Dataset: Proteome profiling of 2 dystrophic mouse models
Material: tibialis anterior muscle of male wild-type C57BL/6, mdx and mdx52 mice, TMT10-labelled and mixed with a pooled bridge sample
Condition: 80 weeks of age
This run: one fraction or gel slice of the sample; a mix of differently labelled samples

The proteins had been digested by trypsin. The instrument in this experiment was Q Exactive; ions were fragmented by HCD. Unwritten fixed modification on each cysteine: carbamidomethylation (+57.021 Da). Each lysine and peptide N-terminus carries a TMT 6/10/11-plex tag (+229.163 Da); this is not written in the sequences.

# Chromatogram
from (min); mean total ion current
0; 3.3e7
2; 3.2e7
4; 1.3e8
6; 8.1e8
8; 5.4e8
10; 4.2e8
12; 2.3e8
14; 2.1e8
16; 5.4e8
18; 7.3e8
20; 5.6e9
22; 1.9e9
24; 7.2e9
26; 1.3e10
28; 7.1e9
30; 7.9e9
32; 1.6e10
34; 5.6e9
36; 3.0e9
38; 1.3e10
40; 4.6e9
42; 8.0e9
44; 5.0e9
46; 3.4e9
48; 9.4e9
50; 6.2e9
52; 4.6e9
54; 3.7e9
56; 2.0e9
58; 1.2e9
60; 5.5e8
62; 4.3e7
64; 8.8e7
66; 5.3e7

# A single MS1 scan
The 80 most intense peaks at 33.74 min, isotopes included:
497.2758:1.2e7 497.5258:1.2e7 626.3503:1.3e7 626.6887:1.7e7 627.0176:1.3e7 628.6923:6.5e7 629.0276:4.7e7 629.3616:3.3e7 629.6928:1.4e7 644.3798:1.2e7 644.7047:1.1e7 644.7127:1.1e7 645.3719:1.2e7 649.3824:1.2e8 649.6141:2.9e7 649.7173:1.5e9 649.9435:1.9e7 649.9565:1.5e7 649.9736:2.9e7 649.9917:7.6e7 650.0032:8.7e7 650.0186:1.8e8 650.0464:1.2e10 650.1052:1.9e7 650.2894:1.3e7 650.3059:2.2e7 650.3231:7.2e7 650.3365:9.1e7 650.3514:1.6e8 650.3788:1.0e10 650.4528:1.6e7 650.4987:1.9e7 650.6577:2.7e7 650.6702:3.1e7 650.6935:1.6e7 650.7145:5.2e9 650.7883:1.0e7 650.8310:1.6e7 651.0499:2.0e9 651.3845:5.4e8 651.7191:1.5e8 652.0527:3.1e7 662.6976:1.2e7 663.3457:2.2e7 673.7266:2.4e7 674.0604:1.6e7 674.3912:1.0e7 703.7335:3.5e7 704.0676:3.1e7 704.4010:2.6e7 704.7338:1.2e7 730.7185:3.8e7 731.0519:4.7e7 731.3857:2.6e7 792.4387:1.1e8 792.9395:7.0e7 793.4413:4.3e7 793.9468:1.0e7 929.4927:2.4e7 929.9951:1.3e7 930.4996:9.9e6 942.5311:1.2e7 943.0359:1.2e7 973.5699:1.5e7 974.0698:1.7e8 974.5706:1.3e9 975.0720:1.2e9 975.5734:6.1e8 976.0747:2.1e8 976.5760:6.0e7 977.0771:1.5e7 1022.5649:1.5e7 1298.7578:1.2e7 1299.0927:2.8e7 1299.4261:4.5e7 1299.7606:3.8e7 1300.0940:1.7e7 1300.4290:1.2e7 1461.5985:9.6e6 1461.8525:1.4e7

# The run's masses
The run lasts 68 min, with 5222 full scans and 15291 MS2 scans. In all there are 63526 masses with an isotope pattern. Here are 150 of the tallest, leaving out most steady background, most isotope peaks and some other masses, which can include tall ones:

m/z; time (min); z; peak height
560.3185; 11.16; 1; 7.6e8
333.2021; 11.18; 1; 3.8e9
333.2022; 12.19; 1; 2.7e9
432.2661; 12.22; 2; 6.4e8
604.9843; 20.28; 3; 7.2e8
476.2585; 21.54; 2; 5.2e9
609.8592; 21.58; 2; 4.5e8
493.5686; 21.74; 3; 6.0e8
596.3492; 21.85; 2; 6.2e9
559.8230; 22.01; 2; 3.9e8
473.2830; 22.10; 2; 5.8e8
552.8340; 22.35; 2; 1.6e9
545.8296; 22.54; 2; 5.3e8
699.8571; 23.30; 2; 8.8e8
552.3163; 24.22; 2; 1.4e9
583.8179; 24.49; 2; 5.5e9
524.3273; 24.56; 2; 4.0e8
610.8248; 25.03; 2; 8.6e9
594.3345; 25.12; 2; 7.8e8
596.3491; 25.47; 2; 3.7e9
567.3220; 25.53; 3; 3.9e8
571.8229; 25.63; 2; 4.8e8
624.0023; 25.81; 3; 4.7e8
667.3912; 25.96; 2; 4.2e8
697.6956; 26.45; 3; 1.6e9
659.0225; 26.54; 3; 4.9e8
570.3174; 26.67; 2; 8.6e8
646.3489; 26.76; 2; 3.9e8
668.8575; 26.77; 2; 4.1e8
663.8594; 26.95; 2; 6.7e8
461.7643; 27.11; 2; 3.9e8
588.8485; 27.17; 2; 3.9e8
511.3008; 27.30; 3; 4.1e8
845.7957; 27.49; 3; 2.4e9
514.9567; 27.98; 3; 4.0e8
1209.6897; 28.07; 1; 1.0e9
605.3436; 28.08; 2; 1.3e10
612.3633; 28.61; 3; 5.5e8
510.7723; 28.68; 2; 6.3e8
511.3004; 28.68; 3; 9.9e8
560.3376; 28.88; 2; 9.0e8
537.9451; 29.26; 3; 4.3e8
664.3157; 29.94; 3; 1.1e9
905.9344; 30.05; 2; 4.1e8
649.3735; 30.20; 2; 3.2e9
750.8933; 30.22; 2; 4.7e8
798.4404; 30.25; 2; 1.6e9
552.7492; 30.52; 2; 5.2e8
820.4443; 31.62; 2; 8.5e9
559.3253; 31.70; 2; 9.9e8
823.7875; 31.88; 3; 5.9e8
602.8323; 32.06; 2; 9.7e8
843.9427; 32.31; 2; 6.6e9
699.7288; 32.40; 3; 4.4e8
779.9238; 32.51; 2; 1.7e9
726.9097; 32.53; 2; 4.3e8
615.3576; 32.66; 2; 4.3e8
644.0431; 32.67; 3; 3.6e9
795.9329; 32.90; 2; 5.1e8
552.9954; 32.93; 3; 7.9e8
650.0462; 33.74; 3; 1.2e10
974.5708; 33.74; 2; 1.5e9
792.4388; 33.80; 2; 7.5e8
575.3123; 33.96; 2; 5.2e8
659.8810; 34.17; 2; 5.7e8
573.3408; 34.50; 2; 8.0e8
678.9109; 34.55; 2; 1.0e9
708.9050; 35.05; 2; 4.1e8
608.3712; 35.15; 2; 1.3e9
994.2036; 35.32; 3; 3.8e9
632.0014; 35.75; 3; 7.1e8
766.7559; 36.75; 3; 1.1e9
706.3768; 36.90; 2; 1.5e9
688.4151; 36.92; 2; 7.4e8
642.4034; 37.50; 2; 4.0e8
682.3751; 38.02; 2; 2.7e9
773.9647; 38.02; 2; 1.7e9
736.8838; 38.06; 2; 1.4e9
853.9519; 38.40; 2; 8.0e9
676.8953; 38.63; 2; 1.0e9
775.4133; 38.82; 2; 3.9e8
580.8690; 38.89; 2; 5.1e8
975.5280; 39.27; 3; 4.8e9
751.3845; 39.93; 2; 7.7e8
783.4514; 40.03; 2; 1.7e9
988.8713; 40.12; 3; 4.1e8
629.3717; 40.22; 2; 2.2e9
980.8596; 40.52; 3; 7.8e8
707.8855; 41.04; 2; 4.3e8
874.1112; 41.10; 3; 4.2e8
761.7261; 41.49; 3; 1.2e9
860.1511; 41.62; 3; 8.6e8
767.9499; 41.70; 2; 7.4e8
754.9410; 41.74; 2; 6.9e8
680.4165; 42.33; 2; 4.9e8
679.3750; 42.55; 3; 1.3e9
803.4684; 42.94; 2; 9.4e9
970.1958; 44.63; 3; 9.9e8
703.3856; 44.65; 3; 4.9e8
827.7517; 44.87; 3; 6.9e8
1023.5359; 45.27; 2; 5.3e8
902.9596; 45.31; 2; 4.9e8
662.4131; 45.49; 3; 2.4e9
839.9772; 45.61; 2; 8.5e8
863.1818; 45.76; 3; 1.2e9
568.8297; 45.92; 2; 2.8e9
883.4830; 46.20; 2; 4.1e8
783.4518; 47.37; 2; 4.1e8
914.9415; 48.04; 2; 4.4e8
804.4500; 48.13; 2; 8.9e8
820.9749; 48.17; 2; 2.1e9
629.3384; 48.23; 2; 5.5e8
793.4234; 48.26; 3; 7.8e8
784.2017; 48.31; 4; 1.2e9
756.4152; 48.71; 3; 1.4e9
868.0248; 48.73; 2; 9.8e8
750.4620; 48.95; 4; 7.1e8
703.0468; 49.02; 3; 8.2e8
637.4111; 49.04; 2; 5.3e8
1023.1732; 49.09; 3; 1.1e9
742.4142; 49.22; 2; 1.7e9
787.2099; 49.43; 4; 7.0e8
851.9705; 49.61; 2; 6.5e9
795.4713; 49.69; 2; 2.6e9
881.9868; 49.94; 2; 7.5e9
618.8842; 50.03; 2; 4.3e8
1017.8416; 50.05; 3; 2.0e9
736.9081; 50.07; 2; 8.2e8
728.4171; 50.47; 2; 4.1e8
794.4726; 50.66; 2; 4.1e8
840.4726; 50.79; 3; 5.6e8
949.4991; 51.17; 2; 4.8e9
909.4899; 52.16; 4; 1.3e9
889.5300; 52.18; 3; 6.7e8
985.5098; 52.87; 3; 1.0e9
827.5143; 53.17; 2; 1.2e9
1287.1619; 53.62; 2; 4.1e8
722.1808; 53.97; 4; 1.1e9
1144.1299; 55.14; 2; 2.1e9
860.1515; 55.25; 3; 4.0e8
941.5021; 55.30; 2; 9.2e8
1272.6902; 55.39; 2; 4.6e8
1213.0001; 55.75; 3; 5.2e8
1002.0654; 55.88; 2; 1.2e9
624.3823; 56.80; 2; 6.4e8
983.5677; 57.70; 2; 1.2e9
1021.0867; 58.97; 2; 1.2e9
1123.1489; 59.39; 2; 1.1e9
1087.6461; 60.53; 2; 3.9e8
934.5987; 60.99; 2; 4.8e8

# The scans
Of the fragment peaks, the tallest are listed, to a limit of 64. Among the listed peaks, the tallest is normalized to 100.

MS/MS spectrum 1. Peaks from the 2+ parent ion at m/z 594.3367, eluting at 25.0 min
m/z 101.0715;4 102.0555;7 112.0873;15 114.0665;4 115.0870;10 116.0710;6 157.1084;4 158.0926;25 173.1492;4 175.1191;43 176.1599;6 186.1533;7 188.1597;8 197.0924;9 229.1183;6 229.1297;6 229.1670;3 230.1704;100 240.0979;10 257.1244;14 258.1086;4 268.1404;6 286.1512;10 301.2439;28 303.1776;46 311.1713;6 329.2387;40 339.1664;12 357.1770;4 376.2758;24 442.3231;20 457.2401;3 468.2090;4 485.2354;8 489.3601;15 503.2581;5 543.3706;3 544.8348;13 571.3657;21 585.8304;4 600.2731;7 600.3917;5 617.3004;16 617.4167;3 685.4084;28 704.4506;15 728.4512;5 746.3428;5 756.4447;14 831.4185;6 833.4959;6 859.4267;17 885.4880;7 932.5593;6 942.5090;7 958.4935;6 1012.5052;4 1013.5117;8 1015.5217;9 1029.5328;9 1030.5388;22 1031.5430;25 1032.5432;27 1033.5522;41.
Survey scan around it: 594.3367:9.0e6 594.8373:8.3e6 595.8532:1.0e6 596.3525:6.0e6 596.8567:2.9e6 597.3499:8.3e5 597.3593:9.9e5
First choice: VLENAEGAR
Conf.: secure
Peak identities: 102.0555: imm. E, 112.0873: imm. R-17, 157.1084: y1-18, 158.0926: y1-17, 175.1191: y1, 229.1297: y2-17, 230.1704: intact tag, 240.0979: AEG-18 internal, 258.1086: AEG internal, 286.1512: y3-17, 301.2439: a1, 303.1776: y3, 329.2387: b1, 339.1664: LEN-18 internal, 357.1770: LEN internal, 442.3231: b2, 503.2581: y5, 543.3706: a3, 571.3657: b3, 600.2731: y6-17, 617.3004: y6, 685.4084: b4, 728.4512: a5, 746.3428: y7, 756.4447: b5, 859.4267: y8, 885.4880: b6, 942.5090: b7

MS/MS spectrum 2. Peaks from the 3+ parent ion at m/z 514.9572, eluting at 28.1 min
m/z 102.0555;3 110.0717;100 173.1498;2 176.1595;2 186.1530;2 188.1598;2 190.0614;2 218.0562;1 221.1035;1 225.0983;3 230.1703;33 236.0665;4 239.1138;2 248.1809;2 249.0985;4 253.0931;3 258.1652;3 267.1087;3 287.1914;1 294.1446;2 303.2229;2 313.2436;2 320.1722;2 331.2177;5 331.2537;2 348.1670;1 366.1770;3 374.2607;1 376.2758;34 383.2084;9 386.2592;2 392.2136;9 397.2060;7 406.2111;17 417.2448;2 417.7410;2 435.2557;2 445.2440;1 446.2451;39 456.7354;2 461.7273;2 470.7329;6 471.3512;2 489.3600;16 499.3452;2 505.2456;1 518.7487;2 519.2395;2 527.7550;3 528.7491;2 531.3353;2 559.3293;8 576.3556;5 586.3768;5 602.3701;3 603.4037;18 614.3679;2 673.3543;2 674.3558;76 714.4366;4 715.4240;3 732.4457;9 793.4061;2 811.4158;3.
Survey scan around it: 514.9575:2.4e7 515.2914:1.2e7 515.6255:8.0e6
First choice: TDLN(+0.98)HENLK
Conf.: secure
Peak identities: 102.0555: imm. E, 110.0717: imm. H, 225.0983: N(+0.98)H-28 internal, 230.1703: intact tag, 239.1138: HE-28 internal, 249.0985: HE-18 internal, 253.0931: N(+0.98)H internal, 267.1087: HE internal, 303.2229: a1, 331.2177: b1, 366.1770: LN(+0.98)H internal, 376.2758: y1, 397.2060: b5-18^2+, 406.2111: b5^2+, 435.2557: y5^2+, 446.2451: b2, 461.7273: b6-18^2+, 470.7329: b6^2+, 471.3512: y2-18, 489.3600: y2, 518.7487: b7-18^2+, 519.2395: b7-17^2+, 527.7550: b7^2+, 531.3353: a3, 559.3293: b3, 586.3768: y3-17, 603.4037: y3, 674.3558: b4, 714.4366: y4-18, 715.4240: y4-17, 732.4457: y4, 793.4061: b5-18, 811.4158: b5

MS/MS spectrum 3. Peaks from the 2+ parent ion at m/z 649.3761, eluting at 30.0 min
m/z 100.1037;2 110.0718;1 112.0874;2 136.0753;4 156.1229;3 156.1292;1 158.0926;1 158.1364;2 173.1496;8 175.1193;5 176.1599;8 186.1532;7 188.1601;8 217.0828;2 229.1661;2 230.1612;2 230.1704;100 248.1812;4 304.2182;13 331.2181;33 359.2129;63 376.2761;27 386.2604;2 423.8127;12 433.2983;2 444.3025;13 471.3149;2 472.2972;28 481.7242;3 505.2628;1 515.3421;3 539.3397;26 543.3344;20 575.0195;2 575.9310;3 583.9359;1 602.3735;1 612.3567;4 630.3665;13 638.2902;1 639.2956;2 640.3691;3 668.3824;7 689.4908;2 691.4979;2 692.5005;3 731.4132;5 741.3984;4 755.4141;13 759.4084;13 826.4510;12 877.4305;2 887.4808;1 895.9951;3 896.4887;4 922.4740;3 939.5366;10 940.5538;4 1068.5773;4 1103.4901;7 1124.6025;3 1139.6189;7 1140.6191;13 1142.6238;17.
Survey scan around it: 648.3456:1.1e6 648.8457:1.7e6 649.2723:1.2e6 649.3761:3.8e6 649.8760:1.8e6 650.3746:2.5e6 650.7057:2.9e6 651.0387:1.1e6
First choice: EIASEYK
Conf.: secure
Peak identities: 136.0753: imm. Y, 217.0828: SE internal, 230.1704: intact tag, 331.2181: a1, 359.2129: b1, 376.2761: y1, 444.3025: a2, 472.2972: b2, 515.3421: a3, 539.3397: y2, 543.3344: b3, 602.3735: a4, 612.3567: b4-18, 630.3665: b4, 640.3691: precursor-18^2+, 668.3824: y3, 731.4132: a5, 741.3984: b5-18, 755.4141: y4, 759.4084: b5, 826.4510: y5, 922.4740: b6, 939.5366: y6

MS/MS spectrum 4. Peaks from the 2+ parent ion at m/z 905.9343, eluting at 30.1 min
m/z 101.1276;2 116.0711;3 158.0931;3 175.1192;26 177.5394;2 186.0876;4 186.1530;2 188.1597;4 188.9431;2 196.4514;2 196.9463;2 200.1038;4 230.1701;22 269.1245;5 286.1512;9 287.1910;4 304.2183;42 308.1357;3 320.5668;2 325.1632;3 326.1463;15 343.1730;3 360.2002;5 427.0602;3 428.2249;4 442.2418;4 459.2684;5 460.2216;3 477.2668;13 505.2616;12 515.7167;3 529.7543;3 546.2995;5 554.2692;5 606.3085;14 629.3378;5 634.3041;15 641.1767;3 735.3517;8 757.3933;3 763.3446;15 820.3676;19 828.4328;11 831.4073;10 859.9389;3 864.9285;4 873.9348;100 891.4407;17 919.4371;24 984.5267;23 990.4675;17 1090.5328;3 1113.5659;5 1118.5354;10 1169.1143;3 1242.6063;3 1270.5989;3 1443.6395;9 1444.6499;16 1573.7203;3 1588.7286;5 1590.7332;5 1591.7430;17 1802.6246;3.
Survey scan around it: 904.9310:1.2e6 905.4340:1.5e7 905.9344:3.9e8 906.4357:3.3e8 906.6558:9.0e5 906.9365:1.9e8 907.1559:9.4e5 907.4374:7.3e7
First choice: GW(+31.99)EEGVAQM(+15.99)SVGQR
Conf.: probable
Peak identities: 158.0931: y1-17, 175.1192: y1, 230.1701: intact tag, 286.1512: y2-17, 287.1910: b1, 343.1730: y3-17, 360.2002: y3, 442.2418: y4-17, 459.2684: y4, 477.2668: a2, 505.2616: b2, 546.2995: y5, 606.3085: a3, 629.3378: y6-64, 634.3041: b3, 735.3517: a4, 757.3933: y7-64, 763.3446: b4, 820.3676: b5, 828.4328: y8-64, 873.9348: precursor-64^2+, 891.4407: a6, 919.4371: b6, 984.5267: y10-64, 990.4675: b7, 1090.5328: a8, 1113.5659: y11-64, 1118.5354: b8, 1242.6063: y12-64

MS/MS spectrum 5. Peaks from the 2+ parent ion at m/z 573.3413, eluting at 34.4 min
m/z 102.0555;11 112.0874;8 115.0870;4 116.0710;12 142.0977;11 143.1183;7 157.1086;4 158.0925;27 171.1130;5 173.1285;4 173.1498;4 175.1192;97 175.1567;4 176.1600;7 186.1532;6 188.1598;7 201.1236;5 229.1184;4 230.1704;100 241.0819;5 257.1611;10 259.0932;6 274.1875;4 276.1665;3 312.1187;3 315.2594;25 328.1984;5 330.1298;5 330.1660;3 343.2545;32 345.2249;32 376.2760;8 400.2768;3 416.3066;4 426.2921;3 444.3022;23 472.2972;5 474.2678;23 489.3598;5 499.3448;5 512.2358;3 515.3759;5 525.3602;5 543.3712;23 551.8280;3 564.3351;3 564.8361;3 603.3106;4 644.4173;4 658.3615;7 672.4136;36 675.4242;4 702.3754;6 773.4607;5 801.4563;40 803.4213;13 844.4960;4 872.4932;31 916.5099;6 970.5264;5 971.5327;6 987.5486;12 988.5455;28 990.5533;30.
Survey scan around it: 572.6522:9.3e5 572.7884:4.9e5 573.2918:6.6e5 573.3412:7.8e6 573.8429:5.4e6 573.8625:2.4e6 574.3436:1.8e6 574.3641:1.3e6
First choice: LTVEEAVR
Conf.: secure
Peak identities: 102.0555: imm. E, 112.0874: imm. R-17, 143.1183: AV-28 internal, 157.1086: y1-18, 158.0925: y1-17, 171.1130: AV internal, 173.1285: TV-28 internal, 175.1192: y1, 201.1236: TV internal, 229.1184: VE internal, 230.1704: intact tag, 241.0819: EE-18 internal, 257.1611: y2-17, 259.0932: EE internal, 274.1875: y2, 312.1187: EEA-18 internal, 315.2594: a1, 328.1984: y3-17, 330.1298: EEA internal, 330.1660: TVE internal, 343.2545: b1, 345.2249: y3, 416.3066: a2, 426.2921: b2-18, 444.3022: b2, 474.2678: y4, 515.3759: a3, 525.3602: b3-18, 543.3712: b3, 564.3351: precursor-18^2+, 564.8361: precursor-18^2+ isotope, 603.3106: y5, 644.4173: a4, 672.4136: b4, 702.3754: y6, 773.4607: a5, 801.4563: b5, 803.4213: y7, 844.4960: a6, 872.4932: b6

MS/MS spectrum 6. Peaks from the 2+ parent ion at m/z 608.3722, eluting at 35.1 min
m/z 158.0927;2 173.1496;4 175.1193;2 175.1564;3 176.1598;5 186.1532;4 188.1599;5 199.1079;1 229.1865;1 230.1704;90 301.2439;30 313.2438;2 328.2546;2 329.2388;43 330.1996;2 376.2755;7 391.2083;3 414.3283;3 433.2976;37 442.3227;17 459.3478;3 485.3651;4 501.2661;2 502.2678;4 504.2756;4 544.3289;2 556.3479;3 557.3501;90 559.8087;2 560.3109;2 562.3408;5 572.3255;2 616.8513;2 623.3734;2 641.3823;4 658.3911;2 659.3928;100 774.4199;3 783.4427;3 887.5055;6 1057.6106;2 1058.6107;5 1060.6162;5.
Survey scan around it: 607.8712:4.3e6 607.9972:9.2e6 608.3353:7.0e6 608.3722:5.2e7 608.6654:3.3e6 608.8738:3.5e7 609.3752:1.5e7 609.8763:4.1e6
First choice: VLDPEGK
Conf.: secure
Peak identities: 230.1704: intact tag, 301.2439: a1, 329.2388: b1, 330.1996: y4^2+, 376.2755: y1, 414.3283: a2, 433.2976: y2, 442.3227: b2, 544.3289: y3-18, 557.3501: b3, 562.3408: y3, 641.3823: y4-18, 659.3928: y4, 774.4199: y5, 783.4427: b5, 887.5055: y6

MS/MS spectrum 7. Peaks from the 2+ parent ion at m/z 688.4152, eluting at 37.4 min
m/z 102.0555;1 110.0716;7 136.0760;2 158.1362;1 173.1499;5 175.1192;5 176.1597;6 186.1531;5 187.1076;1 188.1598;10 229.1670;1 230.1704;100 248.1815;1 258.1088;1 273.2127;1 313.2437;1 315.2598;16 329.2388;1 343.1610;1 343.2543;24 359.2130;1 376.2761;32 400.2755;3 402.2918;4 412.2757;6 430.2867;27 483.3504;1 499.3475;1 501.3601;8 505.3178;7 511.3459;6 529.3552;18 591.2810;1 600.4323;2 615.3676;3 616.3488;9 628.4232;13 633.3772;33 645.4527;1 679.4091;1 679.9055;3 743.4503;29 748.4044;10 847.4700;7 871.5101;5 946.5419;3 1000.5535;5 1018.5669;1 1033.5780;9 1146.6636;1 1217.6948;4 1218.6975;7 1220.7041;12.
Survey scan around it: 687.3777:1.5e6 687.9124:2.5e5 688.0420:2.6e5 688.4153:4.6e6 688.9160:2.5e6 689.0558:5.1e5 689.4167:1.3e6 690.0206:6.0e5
First choice: LSVVDQEK
Conf.: secure
Peak identities: 102.0555: imm. E, 187.1076: SV internal, 230.1704: intact tag, 258.1088: QE internal, 315.2598: a1, 343.1610: VDQ internal, 343.2543: b1, 376.2761: y1, 402.2918: a2, 412.2757: b2-18, 430.2867: b2, 501.3601: a3, 505.3178: y2, 511.3459: b3-18, 529.3552: b3, 600.4323: a4, 615.3676: y3-18, 616.3488: y3-17, 628.4232: b4, 633.3772: y3, 679.4091: precursor-18^2+, 679.9055: precursor-17^2+, 743.4503: b5, 748.4044: y4, 847.4700: y5, 871.5101: b6, 946.5419: y6, 1000.5535: b7, 1033.5780: y7

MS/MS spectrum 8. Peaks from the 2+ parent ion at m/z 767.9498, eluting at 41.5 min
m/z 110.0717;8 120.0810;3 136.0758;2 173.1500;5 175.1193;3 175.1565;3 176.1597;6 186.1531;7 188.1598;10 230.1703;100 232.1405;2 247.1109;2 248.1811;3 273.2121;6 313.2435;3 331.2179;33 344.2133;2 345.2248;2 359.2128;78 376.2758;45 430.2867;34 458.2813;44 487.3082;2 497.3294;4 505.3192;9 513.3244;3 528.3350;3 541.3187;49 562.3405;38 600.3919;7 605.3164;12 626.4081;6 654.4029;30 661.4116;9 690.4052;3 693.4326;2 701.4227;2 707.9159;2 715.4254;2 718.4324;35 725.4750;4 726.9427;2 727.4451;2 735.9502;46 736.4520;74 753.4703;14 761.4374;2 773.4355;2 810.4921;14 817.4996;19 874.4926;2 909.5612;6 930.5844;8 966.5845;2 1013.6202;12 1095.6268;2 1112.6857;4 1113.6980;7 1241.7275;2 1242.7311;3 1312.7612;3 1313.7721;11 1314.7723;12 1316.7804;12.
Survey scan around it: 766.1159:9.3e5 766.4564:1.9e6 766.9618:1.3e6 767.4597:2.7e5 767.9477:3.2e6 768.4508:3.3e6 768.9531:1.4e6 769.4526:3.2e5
First choice: EVM(+15.99)IVGVGEK
Conf.: secure
Peak identities: 230.1703: intact tag, 247.1109: VM(+15.99) internal, 331.2179: a1, 359.2128: b1, 376.2758: y1, 430.2867: a2, 458.2813: b2, 487.3082: y2-18, 505.3192: y2, 541.3187: b3-64, 562.3405: y3, 605.3164: b3, 654.4029: b4-64, 661.4116: y4, 718.4324: y5, 735.9502: precursor-64^2+, 736.4520: precursor-64^2+ isotope, 753.4703: b5-64, 810.4921: b6-64, 817.4996: y6, 874.4926: b6, 909.5612: b7-64, 930.5844: y7, 966.5845: b8-64, 1013.6202: y8-64, 1095.6268: b9-64, 1112.6857: y9-64

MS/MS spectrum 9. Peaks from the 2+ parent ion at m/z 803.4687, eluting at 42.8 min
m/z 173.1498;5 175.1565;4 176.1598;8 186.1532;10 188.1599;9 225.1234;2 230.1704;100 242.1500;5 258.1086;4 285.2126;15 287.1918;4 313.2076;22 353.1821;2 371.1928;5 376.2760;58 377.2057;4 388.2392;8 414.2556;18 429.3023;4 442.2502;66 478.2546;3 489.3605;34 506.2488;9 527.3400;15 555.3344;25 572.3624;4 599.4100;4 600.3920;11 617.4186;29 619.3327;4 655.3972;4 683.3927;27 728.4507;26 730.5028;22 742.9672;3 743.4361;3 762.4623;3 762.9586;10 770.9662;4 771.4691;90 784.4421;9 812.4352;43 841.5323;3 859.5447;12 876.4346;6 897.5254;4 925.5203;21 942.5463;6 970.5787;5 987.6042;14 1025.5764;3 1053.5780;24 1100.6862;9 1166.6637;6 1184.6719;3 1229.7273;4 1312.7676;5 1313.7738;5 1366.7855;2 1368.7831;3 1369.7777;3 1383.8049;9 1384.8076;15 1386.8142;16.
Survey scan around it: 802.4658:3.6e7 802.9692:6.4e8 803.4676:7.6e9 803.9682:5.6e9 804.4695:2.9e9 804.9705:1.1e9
First choice: M(+15.99)ELQEIQLK
Conf.: uncertain
Other contenders: M(+15.99)EIQEIQLK (uncertain)
I/L variants: identical fragment masses.
Peak identities, assuming the first: 230.1704: intact tag, 353.1821: ELQ-18 internal, 371.1928: ELQ internal, 376.2760: y1, 377.2057: b1, 442.2502: b2-64, 478.2546: a2, 489.3605: y2, 506.2488: b2, 555.3344: b3-64, 599.4100: y3-18, 600.3920: y3-17, 617.4186: y3, 619.3327: b3, 683.3927: b4-64, 730.5028: y4, 771.4691: precursor-64^2+, 812.4352: b5-64, 841.5323: y5-18, 859.5447: y5, 876.4346: b5, 925.5203: b6-64, 970.5787: y6-17, 987.6042: y6, 1053.5780: b7-64, 1100.6862: y7, 1166.6637: b8-64, 1229.7273: y8

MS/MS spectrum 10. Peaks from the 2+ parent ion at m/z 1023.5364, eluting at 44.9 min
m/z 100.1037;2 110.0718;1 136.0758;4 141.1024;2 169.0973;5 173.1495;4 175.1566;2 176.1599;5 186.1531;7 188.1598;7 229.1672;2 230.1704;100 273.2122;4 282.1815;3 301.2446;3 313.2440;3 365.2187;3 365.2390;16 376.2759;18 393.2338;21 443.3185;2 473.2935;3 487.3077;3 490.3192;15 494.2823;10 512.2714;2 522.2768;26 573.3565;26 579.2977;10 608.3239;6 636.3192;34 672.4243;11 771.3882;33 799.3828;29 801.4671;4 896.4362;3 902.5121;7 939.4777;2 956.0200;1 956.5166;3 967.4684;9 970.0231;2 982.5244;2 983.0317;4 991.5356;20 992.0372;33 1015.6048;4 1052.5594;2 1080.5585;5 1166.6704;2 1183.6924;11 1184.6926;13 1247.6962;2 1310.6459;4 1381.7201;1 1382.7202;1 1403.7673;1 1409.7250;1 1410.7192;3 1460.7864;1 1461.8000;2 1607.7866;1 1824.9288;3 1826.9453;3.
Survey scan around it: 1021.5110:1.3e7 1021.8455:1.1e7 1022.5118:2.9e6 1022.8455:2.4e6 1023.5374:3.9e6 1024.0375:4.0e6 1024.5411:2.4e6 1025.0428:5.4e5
First choice: YEGGYPALTEVM(+15.99)NK
Conf.: secure
Peak identities: 136.0758: imm. Y, 230.1704: intact tag, 282.1815: PAL internal, 365.2390: a1, 376.2759: y1, 393.2338: b1, 473.2935: y2-17, 490.3192: y2, 494.2823: a2, 512.2714: PALTE internal, 522.2768: b2, 573.3565: y3-64, 579.2977: b3, 608.3239: a4, 636.3192: b4, 672.4243: y4-64, 771.3882: a5, 799.3828: b5, 801.4671: y5-64, 896.4362: b6, 902.5121: y6-64, 939.4777: a7, 967.4684: b7, 991.5356: precursor-64^2+, 992.0372: precursor-64^2+ isotope, 1015.6048: y7-64, 1052.5594: a8, 1080.5585: b8, 1183.6924: y9-64, 1184.6926: y9-64 isotope, 1247.6962: y9, 1310.6459: b10, 1381.7201: a11, 1382.7202: a11 isotope, 1403.7673: y11-64, 1409.7250: b11, 1460.7864: y12-64

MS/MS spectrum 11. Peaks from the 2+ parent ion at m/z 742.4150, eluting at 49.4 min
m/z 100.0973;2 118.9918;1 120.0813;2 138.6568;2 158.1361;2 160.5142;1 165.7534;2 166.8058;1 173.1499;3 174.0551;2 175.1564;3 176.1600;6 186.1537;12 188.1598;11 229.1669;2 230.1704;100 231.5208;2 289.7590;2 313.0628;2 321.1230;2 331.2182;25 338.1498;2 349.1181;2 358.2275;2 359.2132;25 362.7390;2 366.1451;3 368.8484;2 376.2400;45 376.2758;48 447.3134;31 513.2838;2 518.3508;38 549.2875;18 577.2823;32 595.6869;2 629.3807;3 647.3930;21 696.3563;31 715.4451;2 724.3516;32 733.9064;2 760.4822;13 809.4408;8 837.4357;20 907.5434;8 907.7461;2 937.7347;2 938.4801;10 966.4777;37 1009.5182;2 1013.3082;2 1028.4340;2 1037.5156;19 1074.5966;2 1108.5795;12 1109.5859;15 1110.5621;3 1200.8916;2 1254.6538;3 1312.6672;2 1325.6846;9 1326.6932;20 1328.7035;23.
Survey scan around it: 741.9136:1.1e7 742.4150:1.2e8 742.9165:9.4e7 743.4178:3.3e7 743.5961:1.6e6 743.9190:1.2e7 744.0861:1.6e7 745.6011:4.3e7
First choice: EW(+31.99)FLEAAK
Conf.: probable
Peak identities: 120.0813: imm. F, 230.1704: intact tag, 331.2182: a1, 338.1498: W(+31.99)F-28 internal, 359.2132: b1, 366.1451: W(+31.99)F internal, 376.2758: y1, 447.3134: y2, 518.3508: y3, 549.2875: a2, 577.2823: b2, 629.3807: y4-18, 647.3930: y4, 696.3563: a3, 724.3516: b3, 733.9064: precursor-17^2+, 760.4822: y5, 809.4408: a4, 837.4357: b4, 907.5434: y6, 938.4801: a5, 966.4777: b5, 1009.5182: a6, 1037.5156: b6, 1108.5795: y7-17, 1109.5859: y7-17 isotope

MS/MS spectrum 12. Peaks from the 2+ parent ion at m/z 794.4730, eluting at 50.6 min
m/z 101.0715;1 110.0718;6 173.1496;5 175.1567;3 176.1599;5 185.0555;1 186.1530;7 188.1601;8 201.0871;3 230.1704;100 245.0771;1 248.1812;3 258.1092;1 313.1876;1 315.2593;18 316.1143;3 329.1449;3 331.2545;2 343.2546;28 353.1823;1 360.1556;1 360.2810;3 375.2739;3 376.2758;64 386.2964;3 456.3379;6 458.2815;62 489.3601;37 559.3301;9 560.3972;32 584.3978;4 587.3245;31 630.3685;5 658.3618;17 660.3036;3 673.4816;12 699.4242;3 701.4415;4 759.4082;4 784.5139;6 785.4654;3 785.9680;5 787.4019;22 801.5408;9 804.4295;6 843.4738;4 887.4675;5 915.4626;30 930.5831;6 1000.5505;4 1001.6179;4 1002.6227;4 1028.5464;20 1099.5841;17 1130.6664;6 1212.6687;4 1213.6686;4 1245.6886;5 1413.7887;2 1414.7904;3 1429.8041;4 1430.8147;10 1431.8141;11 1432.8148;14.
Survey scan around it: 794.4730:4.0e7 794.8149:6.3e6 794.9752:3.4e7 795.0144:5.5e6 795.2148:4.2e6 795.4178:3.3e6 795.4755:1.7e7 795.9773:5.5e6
First choice: LDEAEQLALK
Conf.: uncertain
Other contenders: LDEAEQIALK (uncertain)
I/L variants: identical fragment masses.
Peak identities, assuming the first: 101.0715: imm. Q, 201.0871: EA internal, 230.1704: intact tag, 245.0771: DE internal, 258.1092: EQ internal, 313.1876: QLA internal, 315.2593: a1, 316.1143: DEA internal, 329.1449: AEQ internal, 343.2546: b1, 376.2758: y1, 458.2815: b2, 489.3601: y2, 559.3301: a3, 560.3972: y3, 587.3245: b3, 630.3685: a4, 658.3618: b4, 673.4816: y4, 759.4082: a5, 784.5139: y5-17, 785.4654: precursor-18^2+, 785.9680: precursor-18^2+ isotope, 787.4019: b5, 801.5408: y5, 887.4675: a6, 915.4626: b6, 930.5831: y6, 1000.5505: a7, 1001.6179: y7, 1002.6227: y7 isotope, 1028.5464: b7, 1099.5841: b8, 1130.6664: y8, 1212.6687: b9, 1213.6686: b9 isotope, 1245.6886: y9

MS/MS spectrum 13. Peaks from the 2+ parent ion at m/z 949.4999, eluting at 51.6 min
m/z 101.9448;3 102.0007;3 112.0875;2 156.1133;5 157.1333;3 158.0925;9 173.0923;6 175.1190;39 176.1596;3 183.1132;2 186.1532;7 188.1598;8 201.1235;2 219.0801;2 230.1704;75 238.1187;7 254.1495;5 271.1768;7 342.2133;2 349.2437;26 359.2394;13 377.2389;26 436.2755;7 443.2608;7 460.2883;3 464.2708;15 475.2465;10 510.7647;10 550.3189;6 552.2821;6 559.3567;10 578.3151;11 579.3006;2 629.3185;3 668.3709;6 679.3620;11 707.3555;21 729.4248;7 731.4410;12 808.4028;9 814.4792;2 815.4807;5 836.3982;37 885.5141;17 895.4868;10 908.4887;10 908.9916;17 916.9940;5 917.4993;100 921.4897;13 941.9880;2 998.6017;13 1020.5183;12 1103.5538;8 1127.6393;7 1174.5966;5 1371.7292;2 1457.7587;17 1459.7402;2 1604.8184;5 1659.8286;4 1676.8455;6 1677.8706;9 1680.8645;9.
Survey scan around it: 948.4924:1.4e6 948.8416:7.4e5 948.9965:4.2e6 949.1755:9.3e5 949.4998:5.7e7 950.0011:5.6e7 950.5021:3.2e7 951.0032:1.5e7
First choice: FSNEEIAM(+15.99)ATVTALR
Conf.: secure
Peak identities: 112.0875: imm. R-17, 158.0925: y1-17, 175.1190: y1, 230.1704: intact tag, 271.1768: y2-17, 342.2133: y3-17, 349.2437: a1, 359.2394: y3, 377.2389: b1, 436.2755: a2, 443.2608: y4-17, 460.2883: y4, 464.2708: b2, 550.3189: a3, 559.3567: y5, 578.3151: b3, 679.3620: a4, 707.3555: b4, 731.4410: y7, 808.4028: a5, 814.4792: y8-64, 836.3982: b5, 885.5141: y9-64, 917.4993: precursor-64^2+, 998.6017: y10-64, 1020.5183: b7, 1103.5538: b8-64, 1127.6393: y11-64, 1174.5966: b9-64, 1457.7587: y14-64

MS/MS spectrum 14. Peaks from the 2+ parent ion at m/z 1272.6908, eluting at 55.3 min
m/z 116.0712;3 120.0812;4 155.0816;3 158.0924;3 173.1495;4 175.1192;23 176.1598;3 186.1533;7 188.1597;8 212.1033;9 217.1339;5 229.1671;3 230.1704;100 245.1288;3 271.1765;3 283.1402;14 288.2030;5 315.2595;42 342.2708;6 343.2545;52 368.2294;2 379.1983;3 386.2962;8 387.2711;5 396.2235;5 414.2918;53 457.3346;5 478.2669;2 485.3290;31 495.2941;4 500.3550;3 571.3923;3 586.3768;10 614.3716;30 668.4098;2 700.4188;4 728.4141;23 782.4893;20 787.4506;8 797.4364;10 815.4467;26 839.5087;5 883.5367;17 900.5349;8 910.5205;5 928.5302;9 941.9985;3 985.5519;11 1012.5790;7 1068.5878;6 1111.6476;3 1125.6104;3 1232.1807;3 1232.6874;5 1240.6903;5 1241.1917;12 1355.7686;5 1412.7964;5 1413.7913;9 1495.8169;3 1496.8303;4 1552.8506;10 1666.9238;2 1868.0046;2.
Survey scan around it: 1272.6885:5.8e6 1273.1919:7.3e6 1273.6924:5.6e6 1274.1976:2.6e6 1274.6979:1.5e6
First choice: IAAENSIGM(+15.99)GPFVETPNALVIR
Conf.: secure
Peak identities: 120.0812: imm. F, 155.0816: GP internal, 158.0924: y1-17, 175.1192: y1, 212.1033: PN internal, 217.1339: PF-28 internal, 230.1704: intact tag, 245.1288: PF internal, 271.1765: y2-17, 283.1402: PNA internal, 288.2030: y2, 315.2595: a1, 343.2545: b1, 386.2962: a2, 387.2711: y3, 396.2235: PNAL internal, 414.2918: b2, 457.3346: a3, 485.3290: b3, 495.2941: PNALV internal, 500.3550: y4, 571.3923: y5, 586.3768: a4, 614.3716: b4, 668.4098: y6-17, 700.4188: a5, 728.4141: b5, 782.4893: y7, 787.4506: a6, 797.4364: b6-18, 815.4467: b6, 883.5367: y8, 900.5349: a7, 910.5205: b7-18, 928.5302: b7, 985.5519: b8, 1012.5790: y9, 1068.5878: b9-64, 1111.6476: y10, 1125.6104: b10-64, 1240.6903: precursor-64^2+, 1241.1917: precursor-64^2+ isotope, 1355.7686: y12, 1412.7964: y13, 1552.8506: y15-64

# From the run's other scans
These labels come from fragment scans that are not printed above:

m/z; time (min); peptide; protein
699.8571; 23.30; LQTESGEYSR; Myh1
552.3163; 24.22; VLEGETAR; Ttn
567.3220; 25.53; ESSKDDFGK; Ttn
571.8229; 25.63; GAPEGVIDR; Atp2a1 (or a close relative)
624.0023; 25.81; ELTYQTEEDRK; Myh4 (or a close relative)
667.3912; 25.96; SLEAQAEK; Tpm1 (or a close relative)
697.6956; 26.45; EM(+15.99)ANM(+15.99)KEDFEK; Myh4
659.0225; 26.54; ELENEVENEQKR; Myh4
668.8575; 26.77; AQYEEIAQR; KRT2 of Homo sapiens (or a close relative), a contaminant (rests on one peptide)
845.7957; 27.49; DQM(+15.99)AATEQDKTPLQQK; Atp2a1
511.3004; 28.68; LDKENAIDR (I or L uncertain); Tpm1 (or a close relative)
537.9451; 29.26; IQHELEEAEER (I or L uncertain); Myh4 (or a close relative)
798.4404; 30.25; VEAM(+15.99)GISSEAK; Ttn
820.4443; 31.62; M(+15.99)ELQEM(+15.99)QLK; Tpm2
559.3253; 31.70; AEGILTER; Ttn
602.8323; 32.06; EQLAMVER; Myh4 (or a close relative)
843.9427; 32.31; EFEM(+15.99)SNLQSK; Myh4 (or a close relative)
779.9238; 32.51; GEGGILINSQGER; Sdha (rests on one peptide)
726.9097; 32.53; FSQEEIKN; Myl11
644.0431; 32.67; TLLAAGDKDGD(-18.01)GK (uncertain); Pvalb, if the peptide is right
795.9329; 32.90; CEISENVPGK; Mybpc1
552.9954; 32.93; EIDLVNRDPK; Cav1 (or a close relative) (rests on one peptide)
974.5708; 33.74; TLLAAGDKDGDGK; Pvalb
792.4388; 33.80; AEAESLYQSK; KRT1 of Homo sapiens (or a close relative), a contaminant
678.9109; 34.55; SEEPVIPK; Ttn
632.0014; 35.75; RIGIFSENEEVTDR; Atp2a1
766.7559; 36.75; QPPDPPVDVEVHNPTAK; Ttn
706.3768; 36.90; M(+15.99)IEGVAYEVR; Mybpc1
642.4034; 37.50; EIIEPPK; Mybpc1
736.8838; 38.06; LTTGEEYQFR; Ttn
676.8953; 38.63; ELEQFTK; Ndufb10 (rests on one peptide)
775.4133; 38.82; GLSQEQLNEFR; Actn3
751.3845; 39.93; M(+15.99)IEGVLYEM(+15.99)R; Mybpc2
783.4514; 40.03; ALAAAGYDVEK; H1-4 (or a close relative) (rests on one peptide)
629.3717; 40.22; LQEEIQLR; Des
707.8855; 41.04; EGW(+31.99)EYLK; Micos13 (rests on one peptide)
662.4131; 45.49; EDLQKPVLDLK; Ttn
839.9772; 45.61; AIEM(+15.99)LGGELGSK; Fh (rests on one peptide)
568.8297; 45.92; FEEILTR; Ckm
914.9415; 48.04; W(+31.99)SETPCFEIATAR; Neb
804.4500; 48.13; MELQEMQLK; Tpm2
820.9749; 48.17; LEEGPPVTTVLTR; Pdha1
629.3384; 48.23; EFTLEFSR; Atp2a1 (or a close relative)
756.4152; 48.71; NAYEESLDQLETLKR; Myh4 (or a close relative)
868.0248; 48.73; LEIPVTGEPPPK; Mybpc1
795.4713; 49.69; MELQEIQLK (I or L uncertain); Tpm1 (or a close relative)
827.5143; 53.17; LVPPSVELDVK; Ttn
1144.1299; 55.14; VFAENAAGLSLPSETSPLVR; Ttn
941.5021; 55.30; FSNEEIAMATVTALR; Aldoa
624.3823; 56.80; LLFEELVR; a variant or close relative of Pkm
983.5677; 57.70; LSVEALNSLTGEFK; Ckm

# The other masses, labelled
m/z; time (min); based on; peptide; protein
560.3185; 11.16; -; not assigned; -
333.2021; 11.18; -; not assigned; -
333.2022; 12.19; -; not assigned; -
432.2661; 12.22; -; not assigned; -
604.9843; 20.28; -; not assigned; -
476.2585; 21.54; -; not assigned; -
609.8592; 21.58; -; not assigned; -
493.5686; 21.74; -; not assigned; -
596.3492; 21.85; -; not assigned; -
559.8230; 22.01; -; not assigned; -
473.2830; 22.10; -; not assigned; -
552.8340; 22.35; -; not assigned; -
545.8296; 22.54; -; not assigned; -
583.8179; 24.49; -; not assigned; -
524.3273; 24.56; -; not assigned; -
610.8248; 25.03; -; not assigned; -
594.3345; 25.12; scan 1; VLENAEGAR; Hspa9
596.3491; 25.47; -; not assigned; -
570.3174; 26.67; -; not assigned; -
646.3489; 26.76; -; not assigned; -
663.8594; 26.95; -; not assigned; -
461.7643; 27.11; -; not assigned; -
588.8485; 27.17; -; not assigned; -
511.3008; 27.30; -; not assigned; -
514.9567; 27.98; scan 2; TDLN(+0.98)HENLK; Ckm
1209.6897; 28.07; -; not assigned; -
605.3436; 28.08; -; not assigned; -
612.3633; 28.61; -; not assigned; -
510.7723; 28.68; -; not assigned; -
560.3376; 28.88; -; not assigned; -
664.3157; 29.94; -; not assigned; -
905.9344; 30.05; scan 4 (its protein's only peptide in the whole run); GW(+31.99)EEGVAQM(+15.99)SVGQR; Fkbp1a (rests on one peptide)
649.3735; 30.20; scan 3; EIASEYK; Neb
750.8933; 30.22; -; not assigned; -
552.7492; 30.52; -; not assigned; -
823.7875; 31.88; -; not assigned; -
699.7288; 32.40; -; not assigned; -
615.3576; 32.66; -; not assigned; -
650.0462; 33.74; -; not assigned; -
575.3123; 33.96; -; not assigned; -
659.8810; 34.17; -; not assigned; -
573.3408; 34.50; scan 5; LTVEEAVR; Plec (or a close relative)
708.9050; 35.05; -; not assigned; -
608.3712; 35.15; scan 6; VLDPEGK; Myl11 (or a close relative)
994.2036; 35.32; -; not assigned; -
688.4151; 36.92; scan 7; LSVVDQEK; Eno3
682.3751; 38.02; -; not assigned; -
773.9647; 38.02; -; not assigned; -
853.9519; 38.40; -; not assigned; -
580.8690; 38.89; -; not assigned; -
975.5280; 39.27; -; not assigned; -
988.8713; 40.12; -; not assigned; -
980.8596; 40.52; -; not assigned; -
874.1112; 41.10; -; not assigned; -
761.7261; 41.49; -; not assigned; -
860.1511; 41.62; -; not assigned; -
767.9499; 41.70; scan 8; EVM(+15.99)IVGVGEK; Atp5f1c
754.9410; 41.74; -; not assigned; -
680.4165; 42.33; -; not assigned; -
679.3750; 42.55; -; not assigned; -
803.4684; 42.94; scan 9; M(+15.99)ELQEIQLK (I or L uncertain); Tpm1 (or a close relative)
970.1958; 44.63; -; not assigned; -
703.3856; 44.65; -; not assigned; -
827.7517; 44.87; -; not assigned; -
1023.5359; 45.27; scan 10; YEGGYPALTEVM(+15.99)NK; Nipsnap2
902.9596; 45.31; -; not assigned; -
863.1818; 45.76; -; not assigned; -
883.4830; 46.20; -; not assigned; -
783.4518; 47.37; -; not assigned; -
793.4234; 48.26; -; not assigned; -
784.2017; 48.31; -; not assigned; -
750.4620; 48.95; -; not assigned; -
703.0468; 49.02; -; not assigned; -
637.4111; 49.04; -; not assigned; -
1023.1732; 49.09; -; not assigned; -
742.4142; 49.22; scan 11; EW(+31.99)FLEAAK; Gpi
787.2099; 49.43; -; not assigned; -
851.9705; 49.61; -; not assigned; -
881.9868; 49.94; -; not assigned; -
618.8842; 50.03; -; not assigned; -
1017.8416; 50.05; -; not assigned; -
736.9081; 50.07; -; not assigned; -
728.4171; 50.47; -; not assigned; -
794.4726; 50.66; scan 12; LDEAEQLALK (I or L uncertain); Myh4 (or a close relative)
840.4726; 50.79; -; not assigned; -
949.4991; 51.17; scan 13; FSNEEIAM(+15.99)ATVTALR; Aldoa
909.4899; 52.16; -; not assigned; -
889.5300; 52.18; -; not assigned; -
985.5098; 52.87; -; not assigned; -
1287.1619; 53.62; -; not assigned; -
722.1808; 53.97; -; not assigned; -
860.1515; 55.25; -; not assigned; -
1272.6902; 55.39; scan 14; IAAENSIGM(+15.99)GPFVETPNALVIR; Ttn
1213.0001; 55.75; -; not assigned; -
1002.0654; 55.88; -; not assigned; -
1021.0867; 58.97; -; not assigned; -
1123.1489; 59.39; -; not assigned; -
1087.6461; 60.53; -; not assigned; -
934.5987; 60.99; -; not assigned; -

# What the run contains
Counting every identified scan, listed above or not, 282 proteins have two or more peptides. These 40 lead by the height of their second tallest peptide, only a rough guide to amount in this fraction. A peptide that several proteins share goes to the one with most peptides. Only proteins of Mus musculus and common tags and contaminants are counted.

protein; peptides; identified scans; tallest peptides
Myosin-4 (Myh4, Q5SX39); 96; 205; 6.6e9 2.8e9 1.6e9
Titin (Ttn, A2ASS6); 257; 314; 2.4e9 2.1e9 1.6e9
Myosin regulatory light chain 11 (Myl11, P97457); 17; 27; 1.6e9 1.3e9 4.3e8
Creatine kinase M-type (Ckm, P07310); 11; 26; 2.8e9 1.2e9 4.0e8
Tropomyosin alpha-1 chain (Tpm1, P58771); 27; 56; 9.4e9 9.9e8 4.2e8
Myosin-binding protein C, slow-type (Mybpc1, Q6P6L5); 18; 23; 1.5e9 9.8e8 5.1e8
Sarcoplasmic/endoplasmic reticulum calcium ATPase 1 (Atp2a1, Q8R429); 20; 30; 2.4e9 7.1e8 5.5e8
Actin, alpha skeletal muscle (Acta1, P68134); 18; 31; 6.8e9 5.2e8 4.7e8
Nebulin (Neb, A0A571BF58); 69; 85; 3.2e9 4.4e8 3.6e8
Parvalbumin alpha (Pvalb, P32848); 8; 40; 3.6e9 2.9e8 1.1e8
Prelamin-A/C (Lmna, P48678); 9; 9; 3.4e8 2.8e8 1.2e8
Myosin light chain 1/3, skeletal muscle isoform (Myl1, P05977); 13; 15; 3.1e8 2.6e8 9.0e7
Tropomyosin beta chain (Tpm2, P58774); 13; 26; 8.5e9 2.4e8 9.5e7
Fructose-bisphosphate aldolase A (Aldoa, P05064); 17; 35; 4.8e9 2.2e8 6.2e7
Myosin-1 (Myh1, Q5SX40); 28; 52; 8.8e8 1.9e8 1.4e8
Glycogen phosphorylase, muscle form (Pygm, Q9WUB3); 20; 23; 1.9e8 1.6e8 6.1e7
Beta-enolase (Eno3, P21550); 10; 14; 7.4e8 1.3e8 8.4e7
Ryanodine receptor 1 (Ryr1, E9PZQ0); 11; 12; 2.7e8 1.3e8 2.9e7
Alpha-actinin-3 (Actn3, O88990); 27; 35; 3.9e8 1.2e8 1.1e8
Myosin-binding protein C, fast-type (Mybpc2, Q5XKE0); 15; 22; 7.7e8 1.2e8 7.3e7
Malate dehydrogenase, mitochondrial (Mdh2, P08249); 8; 9; 1.4e8 1.1e8 8.9e7
Glyceraldehyde-3-phosphate dehydrogenase (Gapdh, P16858); 6; 9; 1.8e8 1.1e8 8.9e6
2,4-dienoyl-CoA reductase [(3E)-enoyl-CoA-producing], mitochondrial (Decr1, Q9CQ62); 3; 7; 2.5e8 1.1e8 1.7e6
Obscurin (Obscn, A2AAJ9); 19; 20; 1.4e8 1.0e8 3.5e7
Albumin (Alb, P07724); 10; 11; 9.6e7 9.5e7 2.4e7
L-lactate dehydrogenase A chain (Ldha, P06151); 4; 4; 1.3e8 9.2e7 1.7e7
Glutathione S-transferase Mu 2 (Gstm2, P15626); 4; 6; 1.4e8 7.8e7 3.5e6
Troponin C, skeletal muscle (Tnnc2, P20801); 7; 14; 2.1e8 7.1e7 5.1e7
Alpha-actinin-2 (Actn2, Q9JI91); 13; 19; 6.7e7 6.3e7 2.9e7
Cytosolic 5'-nucleotidase 3A (Nt5c3a, Q9D020); 2; 2; 7.5e7 6.3e7
Myomesin 2 (Myom2, Q14BI5); 16; 27; 9.5e7 6.2e7 4.2e7
Myomesin-3 (Myom3, A2ABU4); 4; 5; 8.7e7 6.0e7 3.5e7
Plectin (Plec, Q9QXS1); 35; 37; 8.0e8 5.9e7 2.8e7
Glucose-6-phosphate isomerase (Gpi, P06745); 7; 15; 1.7e9 5.6e7 2.5e7
Keratin, type II cytoskeletal 1 (KRT1, P04264, Homo sapiens), a common contaminant; 8; 8; 7.5e8 5.4e7 2.1e7
Synemin (Synm, Q70IV5); 4; 5; 6.2e7 5.0e7 7.1e6
ATP synthase F(1) complex subunit alpha, mitochondrial (Atp5f1a, Q03265); 9; 9; 9.3e7 4.5e7 2.2e7
Myomesin-1 (Myom1, Q62234); 16; 17; 8.3e7 3.8e7 3.0e7
MICOS complex subunit Mic60 (Immt, Q8CAQ8); 6; 7; 3.3e8 3.8e7 1.2e7
Calsequestrin-1 (Casq1, O09165); 8; 8; 3.1e8 3.7e7 2.0e7